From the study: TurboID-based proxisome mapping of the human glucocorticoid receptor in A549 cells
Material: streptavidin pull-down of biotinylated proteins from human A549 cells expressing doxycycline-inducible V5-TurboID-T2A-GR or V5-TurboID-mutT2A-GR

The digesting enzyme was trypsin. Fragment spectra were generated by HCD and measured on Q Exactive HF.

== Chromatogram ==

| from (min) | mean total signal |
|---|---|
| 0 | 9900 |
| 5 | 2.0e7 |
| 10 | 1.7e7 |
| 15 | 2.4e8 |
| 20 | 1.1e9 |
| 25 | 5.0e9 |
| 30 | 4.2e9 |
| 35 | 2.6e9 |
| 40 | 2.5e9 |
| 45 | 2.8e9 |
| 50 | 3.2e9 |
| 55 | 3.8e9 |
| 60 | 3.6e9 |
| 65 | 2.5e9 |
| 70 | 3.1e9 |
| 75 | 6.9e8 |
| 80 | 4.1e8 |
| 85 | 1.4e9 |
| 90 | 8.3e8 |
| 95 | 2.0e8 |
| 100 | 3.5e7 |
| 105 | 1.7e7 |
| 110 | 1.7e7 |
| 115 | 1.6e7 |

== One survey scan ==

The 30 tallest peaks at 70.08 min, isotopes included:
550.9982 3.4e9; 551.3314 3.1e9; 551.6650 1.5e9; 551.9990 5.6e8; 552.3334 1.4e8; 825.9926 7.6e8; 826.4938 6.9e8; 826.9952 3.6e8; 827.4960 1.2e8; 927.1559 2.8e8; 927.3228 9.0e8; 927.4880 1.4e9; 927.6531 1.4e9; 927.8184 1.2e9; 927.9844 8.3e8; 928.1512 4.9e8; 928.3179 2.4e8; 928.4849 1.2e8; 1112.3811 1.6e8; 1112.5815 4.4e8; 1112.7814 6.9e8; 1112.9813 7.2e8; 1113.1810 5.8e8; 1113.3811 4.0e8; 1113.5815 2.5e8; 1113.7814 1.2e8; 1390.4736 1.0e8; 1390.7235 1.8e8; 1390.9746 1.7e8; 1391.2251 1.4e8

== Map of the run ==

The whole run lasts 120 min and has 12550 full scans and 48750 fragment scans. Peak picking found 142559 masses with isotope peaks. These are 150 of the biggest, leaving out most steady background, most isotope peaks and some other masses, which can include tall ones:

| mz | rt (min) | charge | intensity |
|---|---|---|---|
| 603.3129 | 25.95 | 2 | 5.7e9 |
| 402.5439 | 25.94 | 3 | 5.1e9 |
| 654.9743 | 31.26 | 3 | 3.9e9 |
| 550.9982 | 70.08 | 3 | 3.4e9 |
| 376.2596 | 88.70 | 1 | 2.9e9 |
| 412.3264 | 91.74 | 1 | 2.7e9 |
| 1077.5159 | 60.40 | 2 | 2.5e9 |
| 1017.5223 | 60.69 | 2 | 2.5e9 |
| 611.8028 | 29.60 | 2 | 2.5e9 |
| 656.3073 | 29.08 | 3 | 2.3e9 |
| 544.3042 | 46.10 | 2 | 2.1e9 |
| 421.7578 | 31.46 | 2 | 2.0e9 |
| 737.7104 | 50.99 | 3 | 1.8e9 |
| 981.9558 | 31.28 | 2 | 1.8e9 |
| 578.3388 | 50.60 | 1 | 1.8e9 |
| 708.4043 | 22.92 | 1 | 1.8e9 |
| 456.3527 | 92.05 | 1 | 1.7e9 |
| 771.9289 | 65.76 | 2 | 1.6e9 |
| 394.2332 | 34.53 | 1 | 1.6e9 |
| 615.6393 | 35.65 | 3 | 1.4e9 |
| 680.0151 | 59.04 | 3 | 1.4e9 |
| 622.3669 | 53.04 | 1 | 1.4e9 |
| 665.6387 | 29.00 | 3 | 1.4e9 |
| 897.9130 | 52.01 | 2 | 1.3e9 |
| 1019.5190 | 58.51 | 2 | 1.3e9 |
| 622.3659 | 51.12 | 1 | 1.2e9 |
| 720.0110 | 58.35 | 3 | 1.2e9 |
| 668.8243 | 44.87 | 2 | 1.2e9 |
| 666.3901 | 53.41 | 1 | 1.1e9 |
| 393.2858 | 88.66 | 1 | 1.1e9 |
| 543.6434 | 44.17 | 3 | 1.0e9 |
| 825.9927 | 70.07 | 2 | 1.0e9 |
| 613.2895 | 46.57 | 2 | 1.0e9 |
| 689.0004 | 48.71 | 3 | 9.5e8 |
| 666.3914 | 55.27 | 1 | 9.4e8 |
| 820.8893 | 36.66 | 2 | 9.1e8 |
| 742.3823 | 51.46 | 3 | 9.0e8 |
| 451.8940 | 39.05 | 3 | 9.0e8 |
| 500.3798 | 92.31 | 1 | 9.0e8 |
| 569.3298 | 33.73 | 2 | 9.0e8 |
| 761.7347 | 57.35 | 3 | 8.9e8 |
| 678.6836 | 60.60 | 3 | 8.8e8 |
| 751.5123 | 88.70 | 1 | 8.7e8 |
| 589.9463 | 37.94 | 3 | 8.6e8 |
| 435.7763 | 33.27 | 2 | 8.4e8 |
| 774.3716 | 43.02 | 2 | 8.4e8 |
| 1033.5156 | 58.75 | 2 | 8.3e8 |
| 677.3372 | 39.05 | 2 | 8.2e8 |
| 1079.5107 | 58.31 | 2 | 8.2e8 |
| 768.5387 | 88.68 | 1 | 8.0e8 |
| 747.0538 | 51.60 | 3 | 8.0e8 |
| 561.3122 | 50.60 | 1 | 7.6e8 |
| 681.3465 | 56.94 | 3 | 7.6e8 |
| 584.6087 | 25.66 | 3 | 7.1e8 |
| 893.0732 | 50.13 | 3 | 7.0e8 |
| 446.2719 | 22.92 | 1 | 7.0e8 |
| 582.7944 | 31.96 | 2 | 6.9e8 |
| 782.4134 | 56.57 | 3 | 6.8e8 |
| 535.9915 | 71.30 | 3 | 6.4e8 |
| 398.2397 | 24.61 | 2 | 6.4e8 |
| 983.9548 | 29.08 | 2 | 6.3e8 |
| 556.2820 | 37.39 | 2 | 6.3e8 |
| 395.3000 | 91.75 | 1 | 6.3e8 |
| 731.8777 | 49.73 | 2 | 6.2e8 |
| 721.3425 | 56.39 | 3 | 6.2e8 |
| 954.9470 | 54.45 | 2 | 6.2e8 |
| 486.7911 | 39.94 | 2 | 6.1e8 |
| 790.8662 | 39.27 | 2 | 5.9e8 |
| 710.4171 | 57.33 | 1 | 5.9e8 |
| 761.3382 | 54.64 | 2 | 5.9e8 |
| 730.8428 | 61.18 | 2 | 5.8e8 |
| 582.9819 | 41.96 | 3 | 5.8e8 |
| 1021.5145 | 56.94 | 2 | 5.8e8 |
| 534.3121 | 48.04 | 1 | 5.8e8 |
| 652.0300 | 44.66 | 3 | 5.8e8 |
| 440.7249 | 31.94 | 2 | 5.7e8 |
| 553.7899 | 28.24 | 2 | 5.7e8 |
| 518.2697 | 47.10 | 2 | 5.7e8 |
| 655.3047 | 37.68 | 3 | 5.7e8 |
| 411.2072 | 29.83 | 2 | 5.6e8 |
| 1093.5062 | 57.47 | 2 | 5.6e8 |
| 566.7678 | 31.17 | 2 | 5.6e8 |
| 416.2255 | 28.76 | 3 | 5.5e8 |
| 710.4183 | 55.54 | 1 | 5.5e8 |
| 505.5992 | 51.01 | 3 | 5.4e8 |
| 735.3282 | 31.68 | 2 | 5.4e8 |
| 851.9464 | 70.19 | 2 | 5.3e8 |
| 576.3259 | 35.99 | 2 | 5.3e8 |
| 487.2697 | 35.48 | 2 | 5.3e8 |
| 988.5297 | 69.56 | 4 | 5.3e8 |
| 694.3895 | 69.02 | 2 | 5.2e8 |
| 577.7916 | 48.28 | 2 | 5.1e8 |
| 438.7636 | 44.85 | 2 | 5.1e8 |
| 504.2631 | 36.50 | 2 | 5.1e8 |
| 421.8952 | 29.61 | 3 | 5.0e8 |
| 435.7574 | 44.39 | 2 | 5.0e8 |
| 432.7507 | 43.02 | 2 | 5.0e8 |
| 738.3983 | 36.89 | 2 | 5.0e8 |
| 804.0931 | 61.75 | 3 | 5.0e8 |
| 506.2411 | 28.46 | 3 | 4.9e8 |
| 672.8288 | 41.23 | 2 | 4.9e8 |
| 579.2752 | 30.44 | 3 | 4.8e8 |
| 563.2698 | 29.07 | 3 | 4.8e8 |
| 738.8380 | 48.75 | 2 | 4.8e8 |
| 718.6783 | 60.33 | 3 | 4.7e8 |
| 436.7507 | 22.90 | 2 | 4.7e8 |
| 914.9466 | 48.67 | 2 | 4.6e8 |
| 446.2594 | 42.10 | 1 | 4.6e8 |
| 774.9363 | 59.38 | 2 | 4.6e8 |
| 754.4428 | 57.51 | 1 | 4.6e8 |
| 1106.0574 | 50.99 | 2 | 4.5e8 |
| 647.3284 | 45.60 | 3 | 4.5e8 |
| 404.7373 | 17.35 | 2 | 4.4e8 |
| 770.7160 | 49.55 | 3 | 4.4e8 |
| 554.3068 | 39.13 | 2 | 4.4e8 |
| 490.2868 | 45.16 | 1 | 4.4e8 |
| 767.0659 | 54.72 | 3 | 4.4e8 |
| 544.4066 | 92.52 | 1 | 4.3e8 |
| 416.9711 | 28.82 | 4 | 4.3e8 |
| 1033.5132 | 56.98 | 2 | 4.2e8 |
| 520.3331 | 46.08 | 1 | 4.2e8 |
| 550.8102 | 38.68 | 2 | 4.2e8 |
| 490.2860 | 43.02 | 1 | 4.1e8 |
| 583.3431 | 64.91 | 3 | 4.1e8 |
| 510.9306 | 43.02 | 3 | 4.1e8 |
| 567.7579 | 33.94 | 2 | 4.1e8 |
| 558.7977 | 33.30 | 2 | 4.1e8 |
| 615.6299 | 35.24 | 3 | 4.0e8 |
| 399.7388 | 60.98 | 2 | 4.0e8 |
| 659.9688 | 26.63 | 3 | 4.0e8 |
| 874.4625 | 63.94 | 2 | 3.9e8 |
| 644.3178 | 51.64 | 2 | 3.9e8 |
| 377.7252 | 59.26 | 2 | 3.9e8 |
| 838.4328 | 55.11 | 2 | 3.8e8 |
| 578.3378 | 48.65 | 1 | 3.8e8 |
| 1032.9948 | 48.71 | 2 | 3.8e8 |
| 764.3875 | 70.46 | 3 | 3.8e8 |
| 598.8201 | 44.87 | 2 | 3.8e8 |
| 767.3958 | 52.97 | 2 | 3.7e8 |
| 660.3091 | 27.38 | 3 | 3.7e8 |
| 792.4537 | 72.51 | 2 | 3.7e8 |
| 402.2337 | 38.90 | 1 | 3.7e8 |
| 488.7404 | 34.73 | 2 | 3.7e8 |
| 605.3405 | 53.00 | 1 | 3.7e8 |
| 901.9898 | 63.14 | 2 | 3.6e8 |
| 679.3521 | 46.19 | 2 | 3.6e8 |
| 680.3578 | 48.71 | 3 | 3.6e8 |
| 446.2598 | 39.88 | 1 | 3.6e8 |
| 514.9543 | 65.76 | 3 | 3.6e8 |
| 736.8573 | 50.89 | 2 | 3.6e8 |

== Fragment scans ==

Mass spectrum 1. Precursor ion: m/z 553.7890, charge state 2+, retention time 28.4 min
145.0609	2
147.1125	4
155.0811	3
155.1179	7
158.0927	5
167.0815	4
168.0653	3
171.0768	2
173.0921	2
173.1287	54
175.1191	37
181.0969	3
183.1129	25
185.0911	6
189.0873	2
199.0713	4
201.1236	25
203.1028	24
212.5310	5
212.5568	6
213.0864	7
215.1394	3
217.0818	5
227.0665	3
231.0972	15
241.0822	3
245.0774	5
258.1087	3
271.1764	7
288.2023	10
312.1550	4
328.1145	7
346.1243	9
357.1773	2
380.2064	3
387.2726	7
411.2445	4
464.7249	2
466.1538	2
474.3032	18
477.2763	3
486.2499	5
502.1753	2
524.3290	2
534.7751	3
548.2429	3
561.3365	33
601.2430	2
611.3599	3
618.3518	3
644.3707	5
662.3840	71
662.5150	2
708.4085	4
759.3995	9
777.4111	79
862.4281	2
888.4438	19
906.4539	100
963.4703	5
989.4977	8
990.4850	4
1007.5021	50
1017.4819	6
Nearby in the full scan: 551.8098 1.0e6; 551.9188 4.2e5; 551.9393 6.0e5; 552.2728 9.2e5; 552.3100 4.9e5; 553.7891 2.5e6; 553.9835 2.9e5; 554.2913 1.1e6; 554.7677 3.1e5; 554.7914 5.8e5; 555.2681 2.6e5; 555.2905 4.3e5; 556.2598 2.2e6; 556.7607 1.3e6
Matched peaks: 906.4539 y8, 777.4111 y7, 662.3840 y6, 173.1287 a2, 1007.5021 y9, 175.1191 y1, 561.3365 y5, 183.1129 b2-H2O, 201.1236 b2, 203.1028 int TE-CO, 888.4438 y8-H2O, 474.3032 y4, 231.0972 int TE, 288.2023 y2, 759.3995 y7-H2O, 346.1243 int TED, 989.4977 y9-H2O, 328.1145 int TED-H2O, 271.1764 y2-NH3, 213.0864 int TE-H2O, 387.2726 y3, 217.0818 int DT, 158.0927 y1-NH3, 245.0774 int ED, 644.3707 y6-H2O, 312.1550 b3-H2O, 199.0713 int DT-H2O, 380.2064 y7-H2O^2+, 227.0665 int ED-H2O, 171.0768 int TS-H2O, 189.0873 int TS
Matches:
* VTEDTSSVLR (very strong)

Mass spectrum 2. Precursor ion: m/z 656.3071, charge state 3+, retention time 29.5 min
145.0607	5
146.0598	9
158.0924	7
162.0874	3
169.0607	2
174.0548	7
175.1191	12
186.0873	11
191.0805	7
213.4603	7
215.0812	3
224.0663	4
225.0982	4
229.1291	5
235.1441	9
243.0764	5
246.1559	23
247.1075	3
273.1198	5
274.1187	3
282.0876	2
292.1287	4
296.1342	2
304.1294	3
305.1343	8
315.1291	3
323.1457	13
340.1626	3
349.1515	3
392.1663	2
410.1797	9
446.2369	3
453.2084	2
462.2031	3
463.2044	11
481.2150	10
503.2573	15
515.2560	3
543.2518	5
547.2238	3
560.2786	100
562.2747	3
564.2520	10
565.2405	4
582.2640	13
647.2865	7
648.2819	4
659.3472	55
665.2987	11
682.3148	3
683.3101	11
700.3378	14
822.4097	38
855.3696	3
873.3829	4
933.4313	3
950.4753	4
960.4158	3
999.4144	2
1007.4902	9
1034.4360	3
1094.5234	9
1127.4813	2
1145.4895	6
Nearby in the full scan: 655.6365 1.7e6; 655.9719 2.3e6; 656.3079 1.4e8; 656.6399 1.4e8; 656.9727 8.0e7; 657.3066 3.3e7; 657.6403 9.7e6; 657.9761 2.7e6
Matched peaks: 560.2786 y4, 659.3472 y5, 822.4097 y6, 175.1191 y1, 564.2520 b9-H2O^2+, 158.0924 y1-NH3, 1145.4895 b9, 543.2518 y4-NH3, 273.1198 y2-NH3, 933.4313 y14^2+, 999.4144 b8-NH3, 1127.4813 b9-H2O
Matches:
* TFPTM(ox)KM(ox)FEYVRNDR (moderate)

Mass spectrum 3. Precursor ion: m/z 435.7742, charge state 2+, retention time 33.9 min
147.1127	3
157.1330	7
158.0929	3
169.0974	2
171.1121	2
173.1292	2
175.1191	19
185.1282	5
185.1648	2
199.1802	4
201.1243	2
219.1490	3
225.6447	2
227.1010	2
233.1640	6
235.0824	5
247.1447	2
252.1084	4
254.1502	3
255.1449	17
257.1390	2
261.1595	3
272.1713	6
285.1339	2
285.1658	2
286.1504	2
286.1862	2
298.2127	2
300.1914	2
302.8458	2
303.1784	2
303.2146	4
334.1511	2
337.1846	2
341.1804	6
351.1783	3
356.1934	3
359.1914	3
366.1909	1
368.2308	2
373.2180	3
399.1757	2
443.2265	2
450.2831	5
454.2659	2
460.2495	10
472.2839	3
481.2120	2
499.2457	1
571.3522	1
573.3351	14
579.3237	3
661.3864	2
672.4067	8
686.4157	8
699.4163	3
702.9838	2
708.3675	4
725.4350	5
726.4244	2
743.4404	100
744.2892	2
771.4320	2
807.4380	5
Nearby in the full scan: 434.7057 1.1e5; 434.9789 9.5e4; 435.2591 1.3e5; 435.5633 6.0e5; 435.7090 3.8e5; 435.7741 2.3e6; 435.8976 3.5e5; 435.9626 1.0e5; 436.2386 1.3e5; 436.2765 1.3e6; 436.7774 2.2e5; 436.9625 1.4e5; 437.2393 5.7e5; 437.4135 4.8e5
Matched peaks: 175.1191 y1, 573.3351 y5, 460.2495 y4, 686.4157 y6, 157.1330 a2, 185.1282 b2, 158.0929 y1-NH3, 373.2180 y3, 356.1934 y3-NH3, 298.2127 b3, 443.2265 y4-NH3
Matches:
* ALILSPTR (moderate)
* ALIISPTR (very weak)
Leucine and isoleucine cannot be told apart here.

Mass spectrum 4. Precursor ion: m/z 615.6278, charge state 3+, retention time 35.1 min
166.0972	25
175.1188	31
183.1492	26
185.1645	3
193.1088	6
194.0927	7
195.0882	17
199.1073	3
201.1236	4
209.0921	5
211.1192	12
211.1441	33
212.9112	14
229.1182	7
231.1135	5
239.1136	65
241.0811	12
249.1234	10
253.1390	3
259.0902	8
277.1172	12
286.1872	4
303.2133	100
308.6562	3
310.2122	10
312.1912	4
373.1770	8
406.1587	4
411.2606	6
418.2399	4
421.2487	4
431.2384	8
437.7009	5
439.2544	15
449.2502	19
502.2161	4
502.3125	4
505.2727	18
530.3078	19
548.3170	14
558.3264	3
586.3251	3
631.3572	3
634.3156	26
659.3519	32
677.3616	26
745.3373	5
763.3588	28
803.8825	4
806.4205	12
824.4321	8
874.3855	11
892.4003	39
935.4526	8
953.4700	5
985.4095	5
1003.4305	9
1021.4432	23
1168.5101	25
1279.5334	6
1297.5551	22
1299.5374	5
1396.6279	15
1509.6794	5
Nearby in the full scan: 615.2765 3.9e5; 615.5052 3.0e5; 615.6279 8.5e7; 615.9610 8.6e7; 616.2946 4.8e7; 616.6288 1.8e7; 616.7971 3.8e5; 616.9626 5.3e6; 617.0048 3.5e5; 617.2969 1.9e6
Matched peaks: 303.2133 y2, 239.1136 b2, 892.4003 y7, 211.1441 int PL, 659.3519 b6-H2O, 175.1188 y1, 763.3588 y6, 677.3616 b6, 634.3156 y5, 183.1492 int PL-CO, 1168.5101 y9, 1021.4432 y8, 1297.5551 y10, 530.3078 b5-H2O, 449.2502 b4, 505.2727 y4, 1396.6279 y11, 439.2544 int PLVE, 548.3170 b5, 211.1192 a2, 277.1172 int EF, 241.0811 int EE-H2O, 806.4205 b7-H2O, 874.3855 y7-H2O, 249.1234 int EF-CO, 310.2122 int PLV, 1003.4305 y8-H2O, 431.2384 b4-H2O, 935.4526 b8-H2O, 824.4321 b7, 259.0902 int EE, 373.1770 y6-H2O^2+, 229.1182 int VE, 1279.5334 y10-H2O, 411.2606 int TPLV, 437.7009 y7-H2O^2+, 953.4700 b8, 312.1912 int TPL, 406.1587 int EFE, 502.2161 y8-H2O^2+, 286.1872 y2-NH3, 201.1236 int VE-CO, 418.2399 y3, 803.8825 y13^2+, 253.1390 y4^2+, 586.3251 int PLVEF, 308.6562 y5-H2O^2+, 199.1073 int TP
Matches:
* HTPLVEFEEEESDKR (very strong)

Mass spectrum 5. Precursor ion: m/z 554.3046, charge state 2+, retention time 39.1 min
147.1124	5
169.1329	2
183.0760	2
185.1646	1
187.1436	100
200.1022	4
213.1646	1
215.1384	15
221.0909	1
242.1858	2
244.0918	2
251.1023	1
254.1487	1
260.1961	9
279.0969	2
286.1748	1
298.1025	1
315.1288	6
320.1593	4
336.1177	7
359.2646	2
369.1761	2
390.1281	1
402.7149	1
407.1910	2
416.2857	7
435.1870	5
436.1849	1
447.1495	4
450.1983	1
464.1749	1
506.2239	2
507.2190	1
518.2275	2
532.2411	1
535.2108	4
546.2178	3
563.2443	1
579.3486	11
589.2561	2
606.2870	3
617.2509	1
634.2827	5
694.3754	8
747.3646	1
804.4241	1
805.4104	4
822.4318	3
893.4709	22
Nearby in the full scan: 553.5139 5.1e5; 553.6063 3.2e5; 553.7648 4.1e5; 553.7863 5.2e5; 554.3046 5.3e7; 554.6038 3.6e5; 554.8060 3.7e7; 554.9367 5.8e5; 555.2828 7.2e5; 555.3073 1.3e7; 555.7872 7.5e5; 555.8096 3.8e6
Matched peaks: 187.1436 a2, 893.4709 y8, 215.1384 b2, 579.3486 y5, 260.1961 y2, 694.3754 y6, 416.2857 y4, 336.1177 int DYG, 315.1288 int AQD, 147.1124 y1, 435.1870 int DYGV, 805.4104 y7-NH3, 200.1022 int AQ, 320.1593 int YGV, 822.4318 y7, 359.2646 y3, 244.0918 int QD, 279.0969 int DY, 242.1858 y2-H2O, 221.0909 int YG, 464.1749 int QDYG, 804.4241 y7-H2O, 251.1023 int DY-CO, 402.7149 y7-H2O^2+, 286.1748 b3
Matches:
* TIAQDYGVLK (very strong)

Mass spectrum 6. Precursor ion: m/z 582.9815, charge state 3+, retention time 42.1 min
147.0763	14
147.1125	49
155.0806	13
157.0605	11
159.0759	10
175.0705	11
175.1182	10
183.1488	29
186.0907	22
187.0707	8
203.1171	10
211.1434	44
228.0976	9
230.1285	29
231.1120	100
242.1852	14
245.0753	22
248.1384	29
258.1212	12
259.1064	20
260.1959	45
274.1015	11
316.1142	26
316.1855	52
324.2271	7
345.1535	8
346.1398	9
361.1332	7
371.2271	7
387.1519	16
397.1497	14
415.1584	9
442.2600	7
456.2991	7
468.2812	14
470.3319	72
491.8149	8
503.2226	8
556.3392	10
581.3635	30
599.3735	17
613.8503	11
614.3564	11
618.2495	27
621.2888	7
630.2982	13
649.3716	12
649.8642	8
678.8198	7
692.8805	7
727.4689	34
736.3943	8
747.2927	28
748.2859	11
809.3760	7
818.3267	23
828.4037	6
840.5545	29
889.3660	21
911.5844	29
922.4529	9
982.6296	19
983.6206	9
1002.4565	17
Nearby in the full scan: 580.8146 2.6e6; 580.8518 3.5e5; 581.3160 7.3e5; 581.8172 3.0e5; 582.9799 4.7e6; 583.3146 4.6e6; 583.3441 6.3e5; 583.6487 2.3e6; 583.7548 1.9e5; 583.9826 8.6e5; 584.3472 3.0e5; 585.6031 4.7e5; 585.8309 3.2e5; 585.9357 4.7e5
Matched peaks: 470.3319 y4, 147.1125 y1, 260.1959 y2, 211.1434 int PI, 727.4689 y6, 581.3635 y5-H2O, 840.5545 y7, 248.1384 a2, 911.5844 y8, 183.1488 int PI-CO, 747.2927 b7-H2O, 618.2495 b6-H2O, 316.1142 int ADE, 818.3267 b8-H2O, 245.0753 int DE, 889.3660 b9-H2O, 259.1064 b2-NH3, 982.6296 y9, 1002.4565 b10-H2O, 599.3735 y5, 387.1519 int ADEA, 147.0763 int SS-CO, 242.1852 y2-H2O, 468.2812 int LKEP, 630.2982 b12-H2O^2+, 258.1212 b2-H2O, 649.3716 y12^2+, 175.0705 int SS, 614.3564 y11^2+ 13C, 274.1015 int SAD, 613.8503 y11^2+, 157.0605 int SS-H2O, 748.2859 b7-NH3, 159.0759 int SA, 556.3392 y10^2+, 346.1398 b3-NH3, 491.8149 y9^2+, 187.0707 int AD, 736.3943 y14^2+, 503.2226 b5-H2O, 345.1535 b3-H2O, 456.2991 y8^2+, 692.8805 y13^2+, 371.2271 int LKE, 324.2271 int PII, 678.8198 b13-H2O^2+, 361.1332 int SSAD
Matches:
* QFSSADEAALKEPIIK (very strong)

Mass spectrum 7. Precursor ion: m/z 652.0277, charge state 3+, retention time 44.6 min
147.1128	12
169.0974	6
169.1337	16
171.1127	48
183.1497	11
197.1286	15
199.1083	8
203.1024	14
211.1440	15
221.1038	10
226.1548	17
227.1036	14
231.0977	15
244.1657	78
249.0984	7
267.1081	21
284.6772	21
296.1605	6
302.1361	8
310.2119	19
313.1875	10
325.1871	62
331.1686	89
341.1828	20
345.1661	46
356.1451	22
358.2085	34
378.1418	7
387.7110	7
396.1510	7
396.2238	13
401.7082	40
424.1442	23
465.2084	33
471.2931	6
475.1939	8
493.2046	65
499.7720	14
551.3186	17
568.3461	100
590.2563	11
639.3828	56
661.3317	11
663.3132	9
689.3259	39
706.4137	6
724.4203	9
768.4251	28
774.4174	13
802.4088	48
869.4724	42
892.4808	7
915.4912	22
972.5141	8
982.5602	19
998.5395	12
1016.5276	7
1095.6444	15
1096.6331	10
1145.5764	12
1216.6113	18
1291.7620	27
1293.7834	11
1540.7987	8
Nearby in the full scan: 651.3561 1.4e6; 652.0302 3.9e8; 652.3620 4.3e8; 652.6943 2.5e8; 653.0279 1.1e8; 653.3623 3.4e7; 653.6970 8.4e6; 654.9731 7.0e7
Matched peaks: 568.3461 y5, 244.1657 y2, 493.2046 int PEEH, 325.1871 int PLN, 639.3828 y6, 171.1127 b2, 869.4724 y8, 689.3259 int PEEHPV, 358.2085 y3, 768.4251 y7, 1291.7620 y12, 356.1451 int PEE, 284.6772 y5^2+, 341.1828 y3-NH3, 982.5602 y9, 310.2119 int PVL, 551.3186 y5-NH3, 226.1548 y2-H2O, 1095.6444 y10, 396.2238 int APLN, 147.1128 y1, 590.2563 int PEEHP, 663.3132 b6, 302.1361 int TEA, 972.5141 b9, 396.1510 int EEH, 892.4808 y16^2+, 378.1418 int EEH-H2O, 471.2931 y4
Matches:
* VAPEEHPVLLTEAPLNPK (very strong)

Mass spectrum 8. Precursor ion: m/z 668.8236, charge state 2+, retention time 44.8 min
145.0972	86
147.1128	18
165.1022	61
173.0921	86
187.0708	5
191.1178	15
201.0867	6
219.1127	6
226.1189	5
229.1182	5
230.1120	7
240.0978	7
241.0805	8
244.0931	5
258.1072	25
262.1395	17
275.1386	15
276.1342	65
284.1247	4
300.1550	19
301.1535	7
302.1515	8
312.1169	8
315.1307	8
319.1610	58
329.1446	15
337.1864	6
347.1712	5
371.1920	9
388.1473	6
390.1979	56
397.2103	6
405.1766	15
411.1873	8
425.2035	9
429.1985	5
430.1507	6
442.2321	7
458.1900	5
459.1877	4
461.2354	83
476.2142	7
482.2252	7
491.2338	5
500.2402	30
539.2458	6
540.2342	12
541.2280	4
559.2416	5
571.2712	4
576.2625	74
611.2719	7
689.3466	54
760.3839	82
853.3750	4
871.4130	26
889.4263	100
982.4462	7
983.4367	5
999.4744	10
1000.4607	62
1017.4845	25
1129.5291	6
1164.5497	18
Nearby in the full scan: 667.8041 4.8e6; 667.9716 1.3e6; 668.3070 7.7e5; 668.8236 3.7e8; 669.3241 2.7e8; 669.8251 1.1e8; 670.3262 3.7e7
Matched peaks: 889.4263 y9, 145.0972 a2, 173.0921 b2, 461.2354 y5, 760.3839 y8, 576.2625 y6, 276.1342 int FQ, 319.1610 y3, 390.1979 y4, 689.3466 y7, 500.2402 y10-H2O^2+, 871.4130 y9-H2O, 1017.4845 y10, 258.1072 int QE, 300.1550 int ALD, 1164.5497 y11, 147.1128 y1, 262.1395 y2, 329.1446 int QEA, 405.1766 int FQE, 191.1178 int AF-CO, 999.4744 y10-H2O, 371.1920 int ALDA, 315.1307 int DAAG, 302.1515 b3-H2O, 442.2321 int QEAL, 301.1535 y3-H2O, 230.1120 int QE-CO, 240.0978 int QE-H2O, 476.2142 int AFQE, 219.1127 int AF, 201.0867 int EA, 187.0708 int DA, 229.1182 int LD, 347.1712 int AFQ, 244.0931 int AGD, 429.1985 int EALD
Matches:
* TAFQEALDAAGDK (very strong)

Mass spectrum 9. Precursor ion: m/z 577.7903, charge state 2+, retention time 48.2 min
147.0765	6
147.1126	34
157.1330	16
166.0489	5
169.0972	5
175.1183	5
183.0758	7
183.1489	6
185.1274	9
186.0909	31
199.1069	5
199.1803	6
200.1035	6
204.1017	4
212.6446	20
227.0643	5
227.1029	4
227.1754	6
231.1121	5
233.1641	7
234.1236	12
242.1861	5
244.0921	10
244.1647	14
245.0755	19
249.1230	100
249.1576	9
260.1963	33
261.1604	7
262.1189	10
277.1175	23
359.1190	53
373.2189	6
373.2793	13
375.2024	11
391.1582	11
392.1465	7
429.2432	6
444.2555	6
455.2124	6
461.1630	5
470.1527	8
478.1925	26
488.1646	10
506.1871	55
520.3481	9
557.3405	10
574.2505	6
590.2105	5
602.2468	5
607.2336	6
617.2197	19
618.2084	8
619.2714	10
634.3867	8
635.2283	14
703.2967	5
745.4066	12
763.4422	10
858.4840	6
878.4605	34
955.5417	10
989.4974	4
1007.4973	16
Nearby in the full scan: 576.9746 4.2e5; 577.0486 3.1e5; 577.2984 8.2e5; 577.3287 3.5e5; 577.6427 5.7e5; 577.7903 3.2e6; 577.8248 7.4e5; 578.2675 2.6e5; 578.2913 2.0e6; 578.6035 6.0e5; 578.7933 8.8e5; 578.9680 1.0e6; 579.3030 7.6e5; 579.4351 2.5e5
Matched peaks: 249.1230 a2, 506.1871 int DENF, 359.1190 int DEN, 147.1126 y1, 878.4605 y7, 260.1963 y2, 277.1175 b2, 617.2197 b5-H2O, 1007.4973 y8, 635.2283 b5, 373.2793 y3, 391.1582 int ENF, 375.2024 int NFI, 488.1646 int EDEN, 520.3481 y4, 618.2084 b5-NH3, 634.3867 y5, 392.1465 b3, 607.2336 a5, 373.2189 y6-H2O^2+, 242.1861 y2-H2O, 989.4974 y8-H2O
Matches:
* FEDENFILK (very strong)

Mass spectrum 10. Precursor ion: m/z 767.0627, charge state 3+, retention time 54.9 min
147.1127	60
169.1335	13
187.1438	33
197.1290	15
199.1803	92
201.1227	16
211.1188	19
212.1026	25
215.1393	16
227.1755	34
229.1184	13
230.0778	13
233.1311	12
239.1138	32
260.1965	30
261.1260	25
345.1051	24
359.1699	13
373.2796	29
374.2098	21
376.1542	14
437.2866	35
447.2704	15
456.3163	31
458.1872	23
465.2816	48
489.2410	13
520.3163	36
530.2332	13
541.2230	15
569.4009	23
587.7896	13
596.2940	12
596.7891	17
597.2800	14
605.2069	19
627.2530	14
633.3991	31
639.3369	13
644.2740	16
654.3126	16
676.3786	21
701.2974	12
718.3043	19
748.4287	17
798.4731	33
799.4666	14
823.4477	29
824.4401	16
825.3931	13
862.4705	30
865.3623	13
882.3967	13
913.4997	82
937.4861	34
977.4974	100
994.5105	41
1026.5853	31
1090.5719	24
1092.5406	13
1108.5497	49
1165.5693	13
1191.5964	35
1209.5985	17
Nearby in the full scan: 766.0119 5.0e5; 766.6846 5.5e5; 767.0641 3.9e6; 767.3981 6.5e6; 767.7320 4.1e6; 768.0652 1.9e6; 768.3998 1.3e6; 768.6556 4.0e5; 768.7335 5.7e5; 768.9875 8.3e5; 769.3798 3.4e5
Matched peaks: 977.4974 y8, 199.1803 a2, 913.4997 y8-CH4SO, 147.1127 y1, 1108.5497 b10, 465.2816 b4, 994.5105 b9, 520.3163 y4, 437.2866 a4, 1191.5964 b11-H2O, 937.4861 b8, 227.1755 b2, 798.4731 y7-CH4SO, 187.1438 y3^2+, 239.1138 int TH, 633.3991 y5, 1026.5853 y9-CH4SO, 456.3163 y4-CH4SO, 260.1965 y2, 862.4705 y7, 823.4477 b7, 373.2796 y3, 212.1026 int PN, 261.1260 int IM(ox), 345.1051 int DND, 1090.5719 y9, 458.1872 int LDND, 569.4009 y5-CH4SO, 676.3786 b6, 374.2098 int IM(ox)L, 211.1188 int TH-CO, 1209.5985 b11, 748.4287 y6, 596.7891 b11-NH3^2+, 201.1227 int LD-CO, 644.2740 int PNFNGN, 215.1393 int IT, 447.2704 b4-H2O, 197.1290 int IT-H2O, 376.1542 int DIM(ox), 359.1699 int PNF, 230.0778 int DN, 229.1184 int LD, 530.2332 int PNFNG, 489.2410 b9-NH3^2+, 596.2940 b11-H2O^2+, 233.1311 int IM(ox)-CO
Matches:
* IITHPNFNGNTLDNDIM(ox)LIK (very strong)

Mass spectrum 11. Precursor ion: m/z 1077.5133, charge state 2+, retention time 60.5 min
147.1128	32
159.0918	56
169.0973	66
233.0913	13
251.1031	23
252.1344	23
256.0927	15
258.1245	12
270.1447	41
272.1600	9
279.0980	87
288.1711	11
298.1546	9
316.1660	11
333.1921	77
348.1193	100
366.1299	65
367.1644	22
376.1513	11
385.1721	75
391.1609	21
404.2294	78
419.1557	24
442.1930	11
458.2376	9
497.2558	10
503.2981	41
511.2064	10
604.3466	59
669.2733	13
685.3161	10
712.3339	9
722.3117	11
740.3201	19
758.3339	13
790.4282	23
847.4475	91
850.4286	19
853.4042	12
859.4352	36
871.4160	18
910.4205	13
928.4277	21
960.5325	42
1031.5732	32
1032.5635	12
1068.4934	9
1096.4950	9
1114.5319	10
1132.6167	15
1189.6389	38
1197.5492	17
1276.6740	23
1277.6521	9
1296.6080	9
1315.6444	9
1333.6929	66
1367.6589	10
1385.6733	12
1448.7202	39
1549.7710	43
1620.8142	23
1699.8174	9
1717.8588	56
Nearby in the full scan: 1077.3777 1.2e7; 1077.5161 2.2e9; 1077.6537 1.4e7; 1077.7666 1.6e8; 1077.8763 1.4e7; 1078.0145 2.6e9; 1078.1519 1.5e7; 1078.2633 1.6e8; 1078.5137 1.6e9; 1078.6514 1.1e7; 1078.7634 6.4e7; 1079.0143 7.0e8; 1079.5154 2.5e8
Matched peaks: 348.1193 b3-H2O, 847.4475 y7, 279.0980 b2, 404.2294 y3, 333.1921 y2, 385.1721 int PATD, 1333.6929 y13, 169.0973 int AP, 366.1299 b3, 604.3466 y5, 1717.8588 y17, 159.0918 imm. W, 1549.7710 y15, 960.5325 y8, 270.1447 int PAT, 503.2981 y4, 1448.7202 y14, 1189.6389 y11, 859.4352 y17^2+, 1031.5732 y9, 147.1128 y1, 419.1557 b4-H2O, 252.1344 int PAT-H2O, 251.1031 a2, 790.4282 y6, 1620.8142 y16, 1276.6740 y12, 850.4286 y17-H2O^2+, 1132.6167 y10, 258.1245 int AW, 316.1660 y2-NH3, 442.1930 int PATDG, 458.2376 int LGWT, 272.1600 int TVA
Matches:
* YDSAPATDGSGTALGWTVAWK (very strong)

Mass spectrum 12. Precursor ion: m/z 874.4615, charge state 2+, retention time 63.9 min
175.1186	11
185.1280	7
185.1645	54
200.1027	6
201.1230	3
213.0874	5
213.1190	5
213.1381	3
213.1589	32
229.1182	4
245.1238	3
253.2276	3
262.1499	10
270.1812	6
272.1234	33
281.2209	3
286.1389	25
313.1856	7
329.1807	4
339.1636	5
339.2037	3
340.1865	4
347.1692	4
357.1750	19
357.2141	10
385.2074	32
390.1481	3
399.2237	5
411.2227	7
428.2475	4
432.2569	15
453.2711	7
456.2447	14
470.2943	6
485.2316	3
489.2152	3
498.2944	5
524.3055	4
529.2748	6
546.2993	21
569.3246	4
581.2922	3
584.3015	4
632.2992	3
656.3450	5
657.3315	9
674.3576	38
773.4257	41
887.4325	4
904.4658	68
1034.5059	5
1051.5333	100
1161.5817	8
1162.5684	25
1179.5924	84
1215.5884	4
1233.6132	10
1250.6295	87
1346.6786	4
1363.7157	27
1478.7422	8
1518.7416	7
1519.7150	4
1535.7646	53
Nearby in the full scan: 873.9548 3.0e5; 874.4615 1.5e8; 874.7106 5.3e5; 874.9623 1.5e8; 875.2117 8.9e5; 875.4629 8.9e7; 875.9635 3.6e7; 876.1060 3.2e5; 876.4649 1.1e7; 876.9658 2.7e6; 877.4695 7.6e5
Matched peaks: 1051.5333 y9, 1250.6295 y11, 1179.5924 y10, 904.4658 y8, 185.1645 a2, 1535.7646 y14, 773.4257 y7, 674.3576 y6, 272.1234 int VGD, 213.1589 b2, 385.2074 b4, 1363.7157 y12, 286.1389 int GDL, 1162.5684 y10-NH3, 546.2993 y5, 357.1750 int GDLA, 432.2569 y4, 175.1186 y1, 357.2141 a4, 1233.6132 y11-NH3, 262.1499 y2, 657.3315 y6-NH3, 1161.5817 y10-H2O, 1478.7422 y13, 185.1280 int LA, 1518.7416 y14-NH3, 313.1856 int LAQ, 529.2748 y5-NH3, 200.1027 int AQ, 470.2943 a5, 270.1812 b3, 656.3450 y6-H2O, 1034.5059 y9-NH3, 498.2944 b5, 887.4325 y8-NH3, 347.1692 int AQF, 229.1182 int DL, 569.3246 b6, 1346.6786 y12-NH3, 245.1238 y2-NH3, 581.2922 y10-H2O^2+, 201.1230 int LS
Matches:
* IVGDLAQFMVQNGLSR (very strong)

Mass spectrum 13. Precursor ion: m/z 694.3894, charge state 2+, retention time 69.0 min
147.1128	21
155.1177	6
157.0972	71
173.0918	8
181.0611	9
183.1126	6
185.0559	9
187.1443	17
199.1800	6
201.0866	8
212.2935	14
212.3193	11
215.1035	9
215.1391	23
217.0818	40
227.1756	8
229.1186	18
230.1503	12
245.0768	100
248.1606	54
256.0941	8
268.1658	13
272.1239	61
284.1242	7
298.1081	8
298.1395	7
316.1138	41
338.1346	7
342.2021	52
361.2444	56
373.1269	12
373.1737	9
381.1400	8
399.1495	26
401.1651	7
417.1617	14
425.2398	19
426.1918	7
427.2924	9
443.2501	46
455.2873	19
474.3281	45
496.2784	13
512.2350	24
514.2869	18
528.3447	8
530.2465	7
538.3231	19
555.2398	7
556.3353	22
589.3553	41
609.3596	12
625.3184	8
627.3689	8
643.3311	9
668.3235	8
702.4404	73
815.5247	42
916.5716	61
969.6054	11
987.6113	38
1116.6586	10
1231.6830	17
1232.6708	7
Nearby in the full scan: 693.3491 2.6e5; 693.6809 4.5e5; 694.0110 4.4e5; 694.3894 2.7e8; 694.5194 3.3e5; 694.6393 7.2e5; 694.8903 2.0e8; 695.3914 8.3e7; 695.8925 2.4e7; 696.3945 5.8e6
Matched peaks: 245.0768 int DE, 702.4404 y6, 157.0972 b2, 272.1239 b3, 916.5716 y8, 361.2444 y3, 248.1606 y2, 342.2021 int IID, 443.2501 int TIID, 474.3281 y4, 815.5247 y7, 316.1138 int DEA, 589.3553 y5, 217.0818 int DE-CO, 987.6113 y9, 215.1391 int TI, 147.1128 y1, 455.2873 int IIDI, 229.1186 int ID, 187.1443 int TI-CO, 1231.6830 y11, 417.1617 int DEAT, 230.1503 y2-H2O, 969.6054 y9-H2O, 1116.6586 y10, 215.1035 int VD, 373.1737 a4, 227.1756 int II, 668.3235 b7-H2O, 201.0866 int EA, 173.0918 int AT, 401.1651 b4, 555.2398 b6-H2O, 199.1800 int II-CO
Matches:
* GVDEATIIDILTK (very strong)

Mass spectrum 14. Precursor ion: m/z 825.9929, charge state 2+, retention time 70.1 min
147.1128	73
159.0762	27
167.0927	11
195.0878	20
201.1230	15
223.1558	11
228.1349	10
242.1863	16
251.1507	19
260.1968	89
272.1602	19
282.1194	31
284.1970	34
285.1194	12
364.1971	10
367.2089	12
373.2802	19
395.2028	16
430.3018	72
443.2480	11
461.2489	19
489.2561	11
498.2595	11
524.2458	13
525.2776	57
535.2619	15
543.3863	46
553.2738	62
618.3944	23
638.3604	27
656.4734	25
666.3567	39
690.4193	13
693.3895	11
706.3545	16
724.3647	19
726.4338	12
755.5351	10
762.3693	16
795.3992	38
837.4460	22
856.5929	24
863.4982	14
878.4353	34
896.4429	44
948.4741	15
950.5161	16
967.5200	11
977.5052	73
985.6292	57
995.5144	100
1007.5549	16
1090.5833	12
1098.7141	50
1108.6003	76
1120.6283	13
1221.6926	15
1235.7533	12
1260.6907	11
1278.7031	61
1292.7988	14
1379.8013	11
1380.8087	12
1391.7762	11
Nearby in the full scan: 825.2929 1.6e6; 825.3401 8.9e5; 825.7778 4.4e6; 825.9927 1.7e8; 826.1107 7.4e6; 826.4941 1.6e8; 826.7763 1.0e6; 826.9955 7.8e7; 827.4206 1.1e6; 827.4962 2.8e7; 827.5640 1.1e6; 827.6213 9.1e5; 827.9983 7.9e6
Matched peaks: 995.5144 b10, 260.1968 y2, 1108.6003 b11, 977.5052 b10-H2O, 147.1128 y1, 430.3018 y4, 553.2738 b6, 1278.7031 b13, 985.6292 y9, 525.2776 a6, 1098.7141 y10, 543.3863 y5, 896.4429 b9, 666.3567 b7, 795.3992 b8, 284.1970 int ILG, 878.4353 b9-H2O, 282.1194 int SGH, 638.3604 a7, 159.0762 b2, 656.4734 y6, 856.5929 y8, 618.3944 y11^2+, 195.0878 int GH, 272.1602 b3, 251.1507 int HL, 373.2802 y3, 395.2028 int LSGH, 242.1863 y2-H2O, 1221.6926 b12, 535.2619 b6-H2O, 201.1230 int LS, 1292.7988 y12, 690.4193 y13^2+, 1090.5833 b11-H2O, 167.0927 int GH-CO, 1391.7762 b14, 443.2480 int LETV, 1260.6907 b13-H2O, 967.5200 a10, 223.1558 int HL-CO, 489.2561 b10-H2O^2+, 498.2595 b10^2+, 755.5351 y7
Matches:
* SALSGHLETVILGLLK (very strong)

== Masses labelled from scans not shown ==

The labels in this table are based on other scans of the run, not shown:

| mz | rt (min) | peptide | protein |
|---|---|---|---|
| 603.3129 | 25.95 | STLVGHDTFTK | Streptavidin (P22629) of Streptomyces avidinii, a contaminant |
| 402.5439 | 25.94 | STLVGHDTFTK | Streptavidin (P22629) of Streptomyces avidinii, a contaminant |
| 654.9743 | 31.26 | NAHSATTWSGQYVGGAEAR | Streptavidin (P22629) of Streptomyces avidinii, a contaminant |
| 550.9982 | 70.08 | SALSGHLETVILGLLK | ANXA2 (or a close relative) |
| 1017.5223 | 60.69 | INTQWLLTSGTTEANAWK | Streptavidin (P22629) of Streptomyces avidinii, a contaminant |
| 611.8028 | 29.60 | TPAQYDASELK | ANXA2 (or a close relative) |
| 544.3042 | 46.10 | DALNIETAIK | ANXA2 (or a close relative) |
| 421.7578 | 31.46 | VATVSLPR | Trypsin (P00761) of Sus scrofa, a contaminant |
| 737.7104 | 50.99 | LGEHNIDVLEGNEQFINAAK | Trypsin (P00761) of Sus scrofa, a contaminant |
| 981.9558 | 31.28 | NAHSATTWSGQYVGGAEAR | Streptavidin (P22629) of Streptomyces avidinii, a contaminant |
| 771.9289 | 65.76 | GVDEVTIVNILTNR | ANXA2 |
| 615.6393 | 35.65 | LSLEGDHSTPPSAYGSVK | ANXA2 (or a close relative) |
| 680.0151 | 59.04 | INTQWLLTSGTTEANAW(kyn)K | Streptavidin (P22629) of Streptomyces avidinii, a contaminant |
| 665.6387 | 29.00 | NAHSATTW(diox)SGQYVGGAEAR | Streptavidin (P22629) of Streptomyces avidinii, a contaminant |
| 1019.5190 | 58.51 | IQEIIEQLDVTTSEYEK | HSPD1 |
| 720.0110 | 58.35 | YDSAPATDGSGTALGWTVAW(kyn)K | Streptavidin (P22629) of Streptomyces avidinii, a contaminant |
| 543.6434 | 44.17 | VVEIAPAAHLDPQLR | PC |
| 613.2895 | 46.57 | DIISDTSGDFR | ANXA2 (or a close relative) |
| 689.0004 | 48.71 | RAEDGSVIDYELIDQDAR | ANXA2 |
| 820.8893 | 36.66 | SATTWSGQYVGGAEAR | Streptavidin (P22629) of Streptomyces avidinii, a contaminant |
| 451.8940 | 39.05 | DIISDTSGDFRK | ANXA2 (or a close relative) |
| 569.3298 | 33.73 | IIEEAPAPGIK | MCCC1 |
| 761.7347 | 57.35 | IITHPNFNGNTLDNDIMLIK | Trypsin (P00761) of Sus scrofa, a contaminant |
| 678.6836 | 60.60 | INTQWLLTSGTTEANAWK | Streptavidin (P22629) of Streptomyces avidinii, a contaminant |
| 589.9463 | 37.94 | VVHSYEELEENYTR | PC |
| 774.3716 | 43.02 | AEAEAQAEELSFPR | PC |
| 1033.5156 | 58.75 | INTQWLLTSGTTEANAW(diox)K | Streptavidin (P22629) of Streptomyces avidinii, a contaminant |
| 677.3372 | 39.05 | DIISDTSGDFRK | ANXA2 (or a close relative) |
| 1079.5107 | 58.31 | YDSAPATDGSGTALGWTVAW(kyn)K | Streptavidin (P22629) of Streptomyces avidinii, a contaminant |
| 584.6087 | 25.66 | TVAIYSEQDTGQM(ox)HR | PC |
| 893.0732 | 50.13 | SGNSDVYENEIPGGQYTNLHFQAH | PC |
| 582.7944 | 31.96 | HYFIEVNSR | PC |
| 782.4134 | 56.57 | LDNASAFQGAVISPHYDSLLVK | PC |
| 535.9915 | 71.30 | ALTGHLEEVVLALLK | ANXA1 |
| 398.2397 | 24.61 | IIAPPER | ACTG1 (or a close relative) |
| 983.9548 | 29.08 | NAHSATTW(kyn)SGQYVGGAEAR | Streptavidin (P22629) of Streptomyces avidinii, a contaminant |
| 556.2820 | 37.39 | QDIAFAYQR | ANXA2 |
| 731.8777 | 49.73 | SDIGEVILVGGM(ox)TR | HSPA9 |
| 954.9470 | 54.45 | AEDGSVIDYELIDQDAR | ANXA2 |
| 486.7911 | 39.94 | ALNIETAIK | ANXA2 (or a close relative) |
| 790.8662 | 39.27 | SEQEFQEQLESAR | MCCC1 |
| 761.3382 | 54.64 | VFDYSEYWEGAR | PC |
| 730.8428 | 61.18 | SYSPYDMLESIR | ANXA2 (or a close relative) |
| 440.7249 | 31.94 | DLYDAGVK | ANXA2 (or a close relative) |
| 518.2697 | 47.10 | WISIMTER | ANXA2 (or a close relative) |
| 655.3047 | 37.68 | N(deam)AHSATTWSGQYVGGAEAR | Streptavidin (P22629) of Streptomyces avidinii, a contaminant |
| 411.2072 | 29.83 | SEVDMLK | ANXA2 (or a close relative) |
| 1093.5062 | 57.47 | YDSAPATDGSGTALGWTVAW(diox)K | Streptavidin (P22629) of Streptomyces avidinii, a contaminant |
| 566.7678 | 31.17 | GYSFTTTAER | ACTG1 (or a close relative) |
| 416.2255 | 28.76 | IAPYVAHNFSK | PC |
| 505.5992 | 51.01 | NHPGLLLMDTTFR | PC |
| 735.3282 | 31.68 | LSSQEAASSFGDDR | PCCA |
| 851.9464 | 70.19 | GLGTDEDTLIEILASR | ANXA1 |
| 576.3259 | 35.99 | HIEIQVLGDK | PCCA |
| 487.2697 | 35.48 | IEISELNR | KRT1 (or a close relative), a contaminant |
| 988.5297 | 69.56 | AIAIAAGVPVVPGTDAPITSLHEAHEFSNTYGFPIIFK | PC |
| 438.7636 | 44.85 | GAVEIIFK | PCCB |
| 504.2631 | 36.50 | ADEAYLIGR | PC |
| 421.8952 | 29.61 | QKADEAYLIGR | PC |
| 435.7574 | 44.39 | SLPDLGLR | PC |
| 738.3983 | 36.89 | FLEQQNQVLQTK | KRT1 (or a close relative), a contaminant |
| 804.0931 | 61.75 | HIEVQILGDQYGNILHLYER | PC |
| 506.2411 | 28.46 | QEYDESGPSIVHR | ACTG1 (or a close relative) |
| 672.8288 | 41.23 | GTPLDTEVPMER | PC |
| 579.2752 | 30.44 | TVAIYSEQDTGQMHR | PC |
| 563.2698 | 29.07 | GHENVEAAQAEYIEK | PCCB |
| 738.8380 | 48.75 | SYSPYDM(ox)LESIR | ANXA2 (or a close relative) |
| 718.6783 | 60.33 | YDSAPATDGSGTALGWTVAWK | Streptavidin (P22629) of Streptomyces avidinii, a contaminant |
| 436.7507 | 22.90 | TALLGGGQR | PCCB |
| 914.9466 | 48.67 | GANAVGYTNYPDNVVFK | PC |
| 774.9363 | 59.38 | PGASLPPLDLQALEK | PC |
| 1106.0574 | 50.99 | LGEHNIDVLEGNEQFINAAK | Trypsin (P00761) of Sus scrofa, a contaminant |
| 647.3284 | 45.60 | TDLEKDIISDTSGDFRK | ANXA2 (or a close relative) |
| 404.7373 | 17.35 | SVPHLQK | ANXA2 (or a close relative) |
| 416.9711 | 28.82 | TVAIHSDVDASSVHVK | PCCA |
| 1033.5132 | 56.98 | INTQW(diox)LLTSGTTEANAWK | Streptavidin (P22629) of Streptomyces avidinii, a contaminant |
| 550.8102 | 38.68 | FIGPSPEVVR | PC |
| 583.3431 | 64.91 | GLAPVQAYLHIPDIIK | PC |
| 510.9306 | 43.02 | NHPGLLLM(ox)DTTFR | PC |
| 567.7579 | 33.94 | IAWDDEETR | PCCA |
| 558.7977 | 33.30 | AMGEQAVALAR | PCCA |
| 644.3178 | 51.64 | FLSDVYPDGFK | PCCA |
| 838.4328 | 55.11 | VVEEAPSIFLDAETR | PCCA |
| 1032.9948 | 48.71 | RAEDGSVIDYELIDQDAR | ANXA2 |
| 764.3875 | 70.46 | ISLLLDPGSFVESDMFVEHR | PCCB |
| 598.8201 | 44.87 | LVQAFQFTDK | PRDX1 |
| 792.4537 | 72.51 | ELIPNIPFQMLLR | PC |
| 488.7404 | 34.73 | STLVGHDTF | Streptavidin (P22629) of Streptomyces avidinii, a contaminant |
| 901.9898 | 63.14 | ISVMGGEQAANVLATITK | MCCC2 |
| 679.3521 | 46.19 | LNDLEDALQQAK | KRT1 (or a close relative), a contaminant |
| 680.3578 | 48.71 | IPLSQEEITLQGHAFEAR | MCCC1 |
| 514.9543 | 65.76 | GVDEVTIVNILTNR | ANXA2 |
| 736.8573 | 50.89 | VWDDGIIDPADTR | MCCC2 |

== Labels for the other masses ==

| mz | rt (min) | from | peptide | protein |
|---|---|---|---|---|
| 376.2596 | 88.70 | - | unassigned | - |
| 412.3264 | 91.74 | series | probably a PEG-type polymer or detergent, one of a series 44.026 Da apart in neutral mass | - |
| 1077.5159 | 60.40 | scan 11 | YDSAPATDGSGTALGWTVAWK | Streptavidin (P22629) of Streptomyces avidinii, a contaminant |
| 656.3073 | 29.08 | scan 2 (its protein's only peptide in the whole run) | TFPTM(ox)KM(ox)FEYVRNDR (uncertain) | DXO, if the peptide is right (rests on one peptide) |
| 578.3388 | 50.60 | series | probably a PEG-type polymer or detergent, one of a series 44.026 Da apart in neutral mass | - |
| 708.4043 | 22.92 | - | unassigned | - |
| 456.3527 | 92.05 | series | probably a PEG-type polymer or detergent, one of a series 44.026 Da apart in neutral mass | - |
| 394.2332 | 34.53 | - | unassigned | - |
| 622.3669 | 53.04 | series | probably a PEG-type polymer or detergent, one of a series 44.026 Da apart in neutral mass | - |
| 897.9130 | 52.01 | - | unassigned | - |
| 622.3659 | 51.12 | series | probably a PEG-type polymer or detergent, one of a series 44.026 Da apart in neutral mass | - |
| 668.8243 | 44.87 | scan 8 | TAFQEALDAAGDK | TXN |
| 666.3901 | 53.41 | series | probably a PEG-type polymer or detergent, one of a series 44.026 Da apart in neutral mass | - |
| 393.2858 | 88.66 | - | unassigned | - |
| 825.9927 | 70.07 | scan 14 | SALSGHLETVILGLLK | ANXA2 (or a close relative) |
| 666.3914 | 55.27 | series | probably a PEG-type polymer or detergent, one of a series 44.026 Da apart in neutral mass | - |
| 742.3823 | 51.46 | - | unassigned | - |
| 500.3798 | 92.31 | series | probably a PEG-type polymer or detergent, one of a series 44.026 Da apart in neutral mass | - |
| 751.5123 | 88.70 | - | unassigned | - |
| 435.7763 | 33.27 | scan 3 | ALILSPTR (I or L uncertain) | DDX54 (or a close relative) |
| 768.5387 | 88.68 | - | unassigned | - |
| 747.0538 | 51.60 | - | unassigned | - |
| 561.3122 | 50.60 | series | probably a PEG-type polymer or detergent, one of a series 44.026 Da apart in neutral mass | - |
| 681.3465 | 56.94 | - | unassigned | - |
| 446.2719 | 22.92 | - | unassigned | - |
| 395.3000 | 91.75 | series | probably a PEG-type polymer or detergent, one of a series 44.026 Da apart in neutral mass | - |
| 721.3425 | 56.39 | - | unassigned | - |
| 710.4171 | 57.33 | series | probably a PEG-type polymer or detergent, one of a series 44.026 Da apart in neutral mass | - |
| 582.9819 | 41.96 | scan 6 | QFSSADEAALKEPIIK | MCCC2 |
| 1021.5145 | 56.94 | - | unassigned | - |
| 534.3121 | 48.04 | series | probably a PEG-type polymer or detergent, one of a series 44.026 Da apart in neutral mass | - |
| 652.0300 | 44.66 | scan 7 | VAPEEHPVLLTEAPLNPK | ACTG1 (or a close relative) |
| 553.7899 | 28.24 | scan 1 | VTEDTSSVLR | PCCA |
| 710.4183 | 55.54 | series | probably a PEG-type polymer or detergent, one of a series 44.026 Da apart in neutral mass | - |
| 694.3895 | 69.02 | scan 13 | GVDEATIIDILTK | ANXA1 |
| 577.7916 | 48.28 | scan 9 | FEDENFILK | PPIA |
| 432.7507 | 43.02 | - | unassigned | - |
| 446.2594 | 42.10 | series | probably a PEG-type polymer or detergent, one of a series 44.026 Da apart in neutral mass | - |
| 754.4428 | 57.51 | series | probably a PEG-type polymer or detergent, one of a series 44.026 Da apart in neutral mass | - |
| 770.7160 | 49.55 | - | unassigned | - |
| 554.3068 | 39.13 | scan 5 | TIAQDYGVLK | PRDX1 |
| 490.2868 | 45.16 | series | probably a PEG-type polymer or detergent, one of a series 44.026 Da apart in neutral mass | - |
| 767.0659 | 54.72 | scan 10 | IITHPNFNGNTLDNDIM(ox)LIK | Trypsin (P00761) of Sus scrofa, a contaminant |
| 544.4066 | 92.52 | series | probably a PEG-type polymer or detergent, one of a series 44.026 Da apart in neutral mass | - |
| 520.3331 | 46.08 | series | probably a PEG-type polymer or detergent, one of a series 44.026 Da apart in neutral mass | - |
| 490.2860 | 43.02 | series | probably a PEG-type polymer or detergent, one of a series 44.026 Da apart in neutral mass | - |
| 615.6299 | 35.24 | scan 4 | HTPLVEFEEEESDKR | MCCC1 |
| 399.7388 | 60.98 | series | probably a PEG-type polymer or detergent, one of a series 44.026 Da apart in neutral mass | - |
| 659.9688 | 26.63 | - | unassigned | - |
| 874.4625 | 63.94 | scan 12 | IVGDLAQFMVQNGLSR | PC |
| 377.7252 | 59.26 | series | probably a PEG-type polymer or detergent, one of a series 44.026 Da apart in neutral mass | - |
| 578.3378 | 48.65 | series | probably a PEG-type polymer or detergent, one of a series 44.026 Da apart in neutral mass | - |
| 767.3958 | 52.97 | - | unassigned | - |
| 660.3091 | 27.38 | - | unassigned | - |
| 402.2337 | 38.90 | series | probably a PEG-type polymer or detergent, one of a series 44.026 Da apart in neutral mass | - |
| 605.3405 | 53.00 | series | probably a PEG-type polymer or detergent, one of a series 44.026 Da apart in neutral mass | - |
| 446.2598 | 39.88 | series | probably a PEG-type polymer or detergent, one of a series 44.026 Da apart in neutral mass | - |

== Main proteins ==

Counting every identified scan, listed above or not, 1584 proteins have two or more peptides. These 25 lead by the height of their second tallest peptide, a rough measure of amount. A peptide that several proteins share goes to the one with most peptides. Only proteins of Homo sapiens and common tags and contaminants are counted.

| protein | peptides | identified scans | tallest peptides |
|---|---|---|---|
| Streptavidin (P22629, Streptomyces avidinii), a common contaminant | 51 | 1843 | 5.7e9 3.9e9 2.5e9 |
| Annexin A2 (ANXA2, P07355) | 63 | 302 | 3.4e9 2.5e9 2.1e9 |
| Trypsin (P00761, Sus scrofa), a common contaminant | 21 | 64 | 2.0e9 1.8e9 8.9e8 |
| Pyruvate carboxylase, mitochondrial (PC, P11498) | 148 | 1002 | 1.0e9 9.6e8 8.6e8 |
| Methylcrotonoyl-CoA carboxylase subunit alpha, mitochondrial (MCCC1, Q96RQ3) | 49 | 369 | 9.0e8 5.9e8 4.0e8 |
| Actin, cytoplasmic 2 (ACTG1, P63261) (or a close relative) | 40 | 112 | 6.4e8 5.8e8 5.6e8 |
| Propionyl-CoA carboxylase alpha chain, mitochondrial (PCCA, P05165) | 66 | 271 | 5.7e8 5.5e8 5.4e8 |
| Annexin A1 (ANXA1, P04083) | 35 | 82 | 6.4e8 5.3e8 5.2e8 |
| Propionyl-CoA carboxylase beta chain, mitochondrial (PCCB, P05166) | 44 | 159 | 5.7e8 5.1e8 4.8e8 |
| Keratin, type II cytoskeletal 1 (KRT1, P04264), a common contaminant | 59 | 138 | 5.3e8 5.0e8 3.6e8 |
| Peroxiredoxin-1 (PRDX1, Q06830) | 21 | 55 | 4.4e8 4.0e8 3.8e8 |
| Methylcrotonoyl-CoA carboxylase beta chain, mitochondrial (MCCC2, Q9HCC0) | 60 | 215 | 5.8e8 3.6e8 3.6e8 |
| Keratin, type I cytoskeletal 10 (KRT10, P13645), a common contaminant | 42 | 113 | 3.4e8 3.2e8 2.8e8 |
| Thioredoxin (TXN, P10599) | 8 | 17 | 1.2e9 3.1e8 1.6e8 |
| Acetyl-CoA carboxylase 1 (ACACA, Q13085) | 164 | 489 | 3.3e8 2.9e8 2.6e8 |
| Aldehyde dehydrogenase 1A1 (ALDH1A1, P00352) | 32 | 94 | 3.1e8 2.7e8 2.7e8 |
| Peptidyl-prolyl cis-trans isomerase A (PPIA, P62937) | 13 | 47 | 5.1e8 2.6e8 1.2e8 |
| Keratin, type I cytoskeletal 18 (KRT18, P05783) | 38 | 96 | 2.5e8 2.4e8 2.1e8 |
| Keratin, type II cytoskeletal 8 (KRT8, P05787) | 28 | 79 | 2.5e8 2.3e8 2.3e8 |
| Aldo-keto reductase family 1 member B10 (AKR1B10, O60218) | 33 | 72 | 2.2e8 2.2e8 1.9e8 |
| Vimentin (VIM, P08670) | 47 | 104 | 2.2e8 2.0e8 1.8e8 |
| Aldo-keto reductase family 1 member C3 (AKR1C3, P42330) | 31 | 87 | 2.2e8 1.9e8 1.2e8 |
| Keratin, type I cytoskeletal 9 (KRT9, P35527), a common contaminant | 37 | 85 | 2.1e8 1.9e8 1.9e8 |
| Aldo-keto reductase family 1 member C2 (AKR1C2, P52895) | 25 | 69 | 2.0e8 1.8e8 1.5e8 |
| Small ribosomal subunit protein RACK1 (RACK1, P63244) | 20 | 51 | 1.9e8 1.8e8 1.2e8 |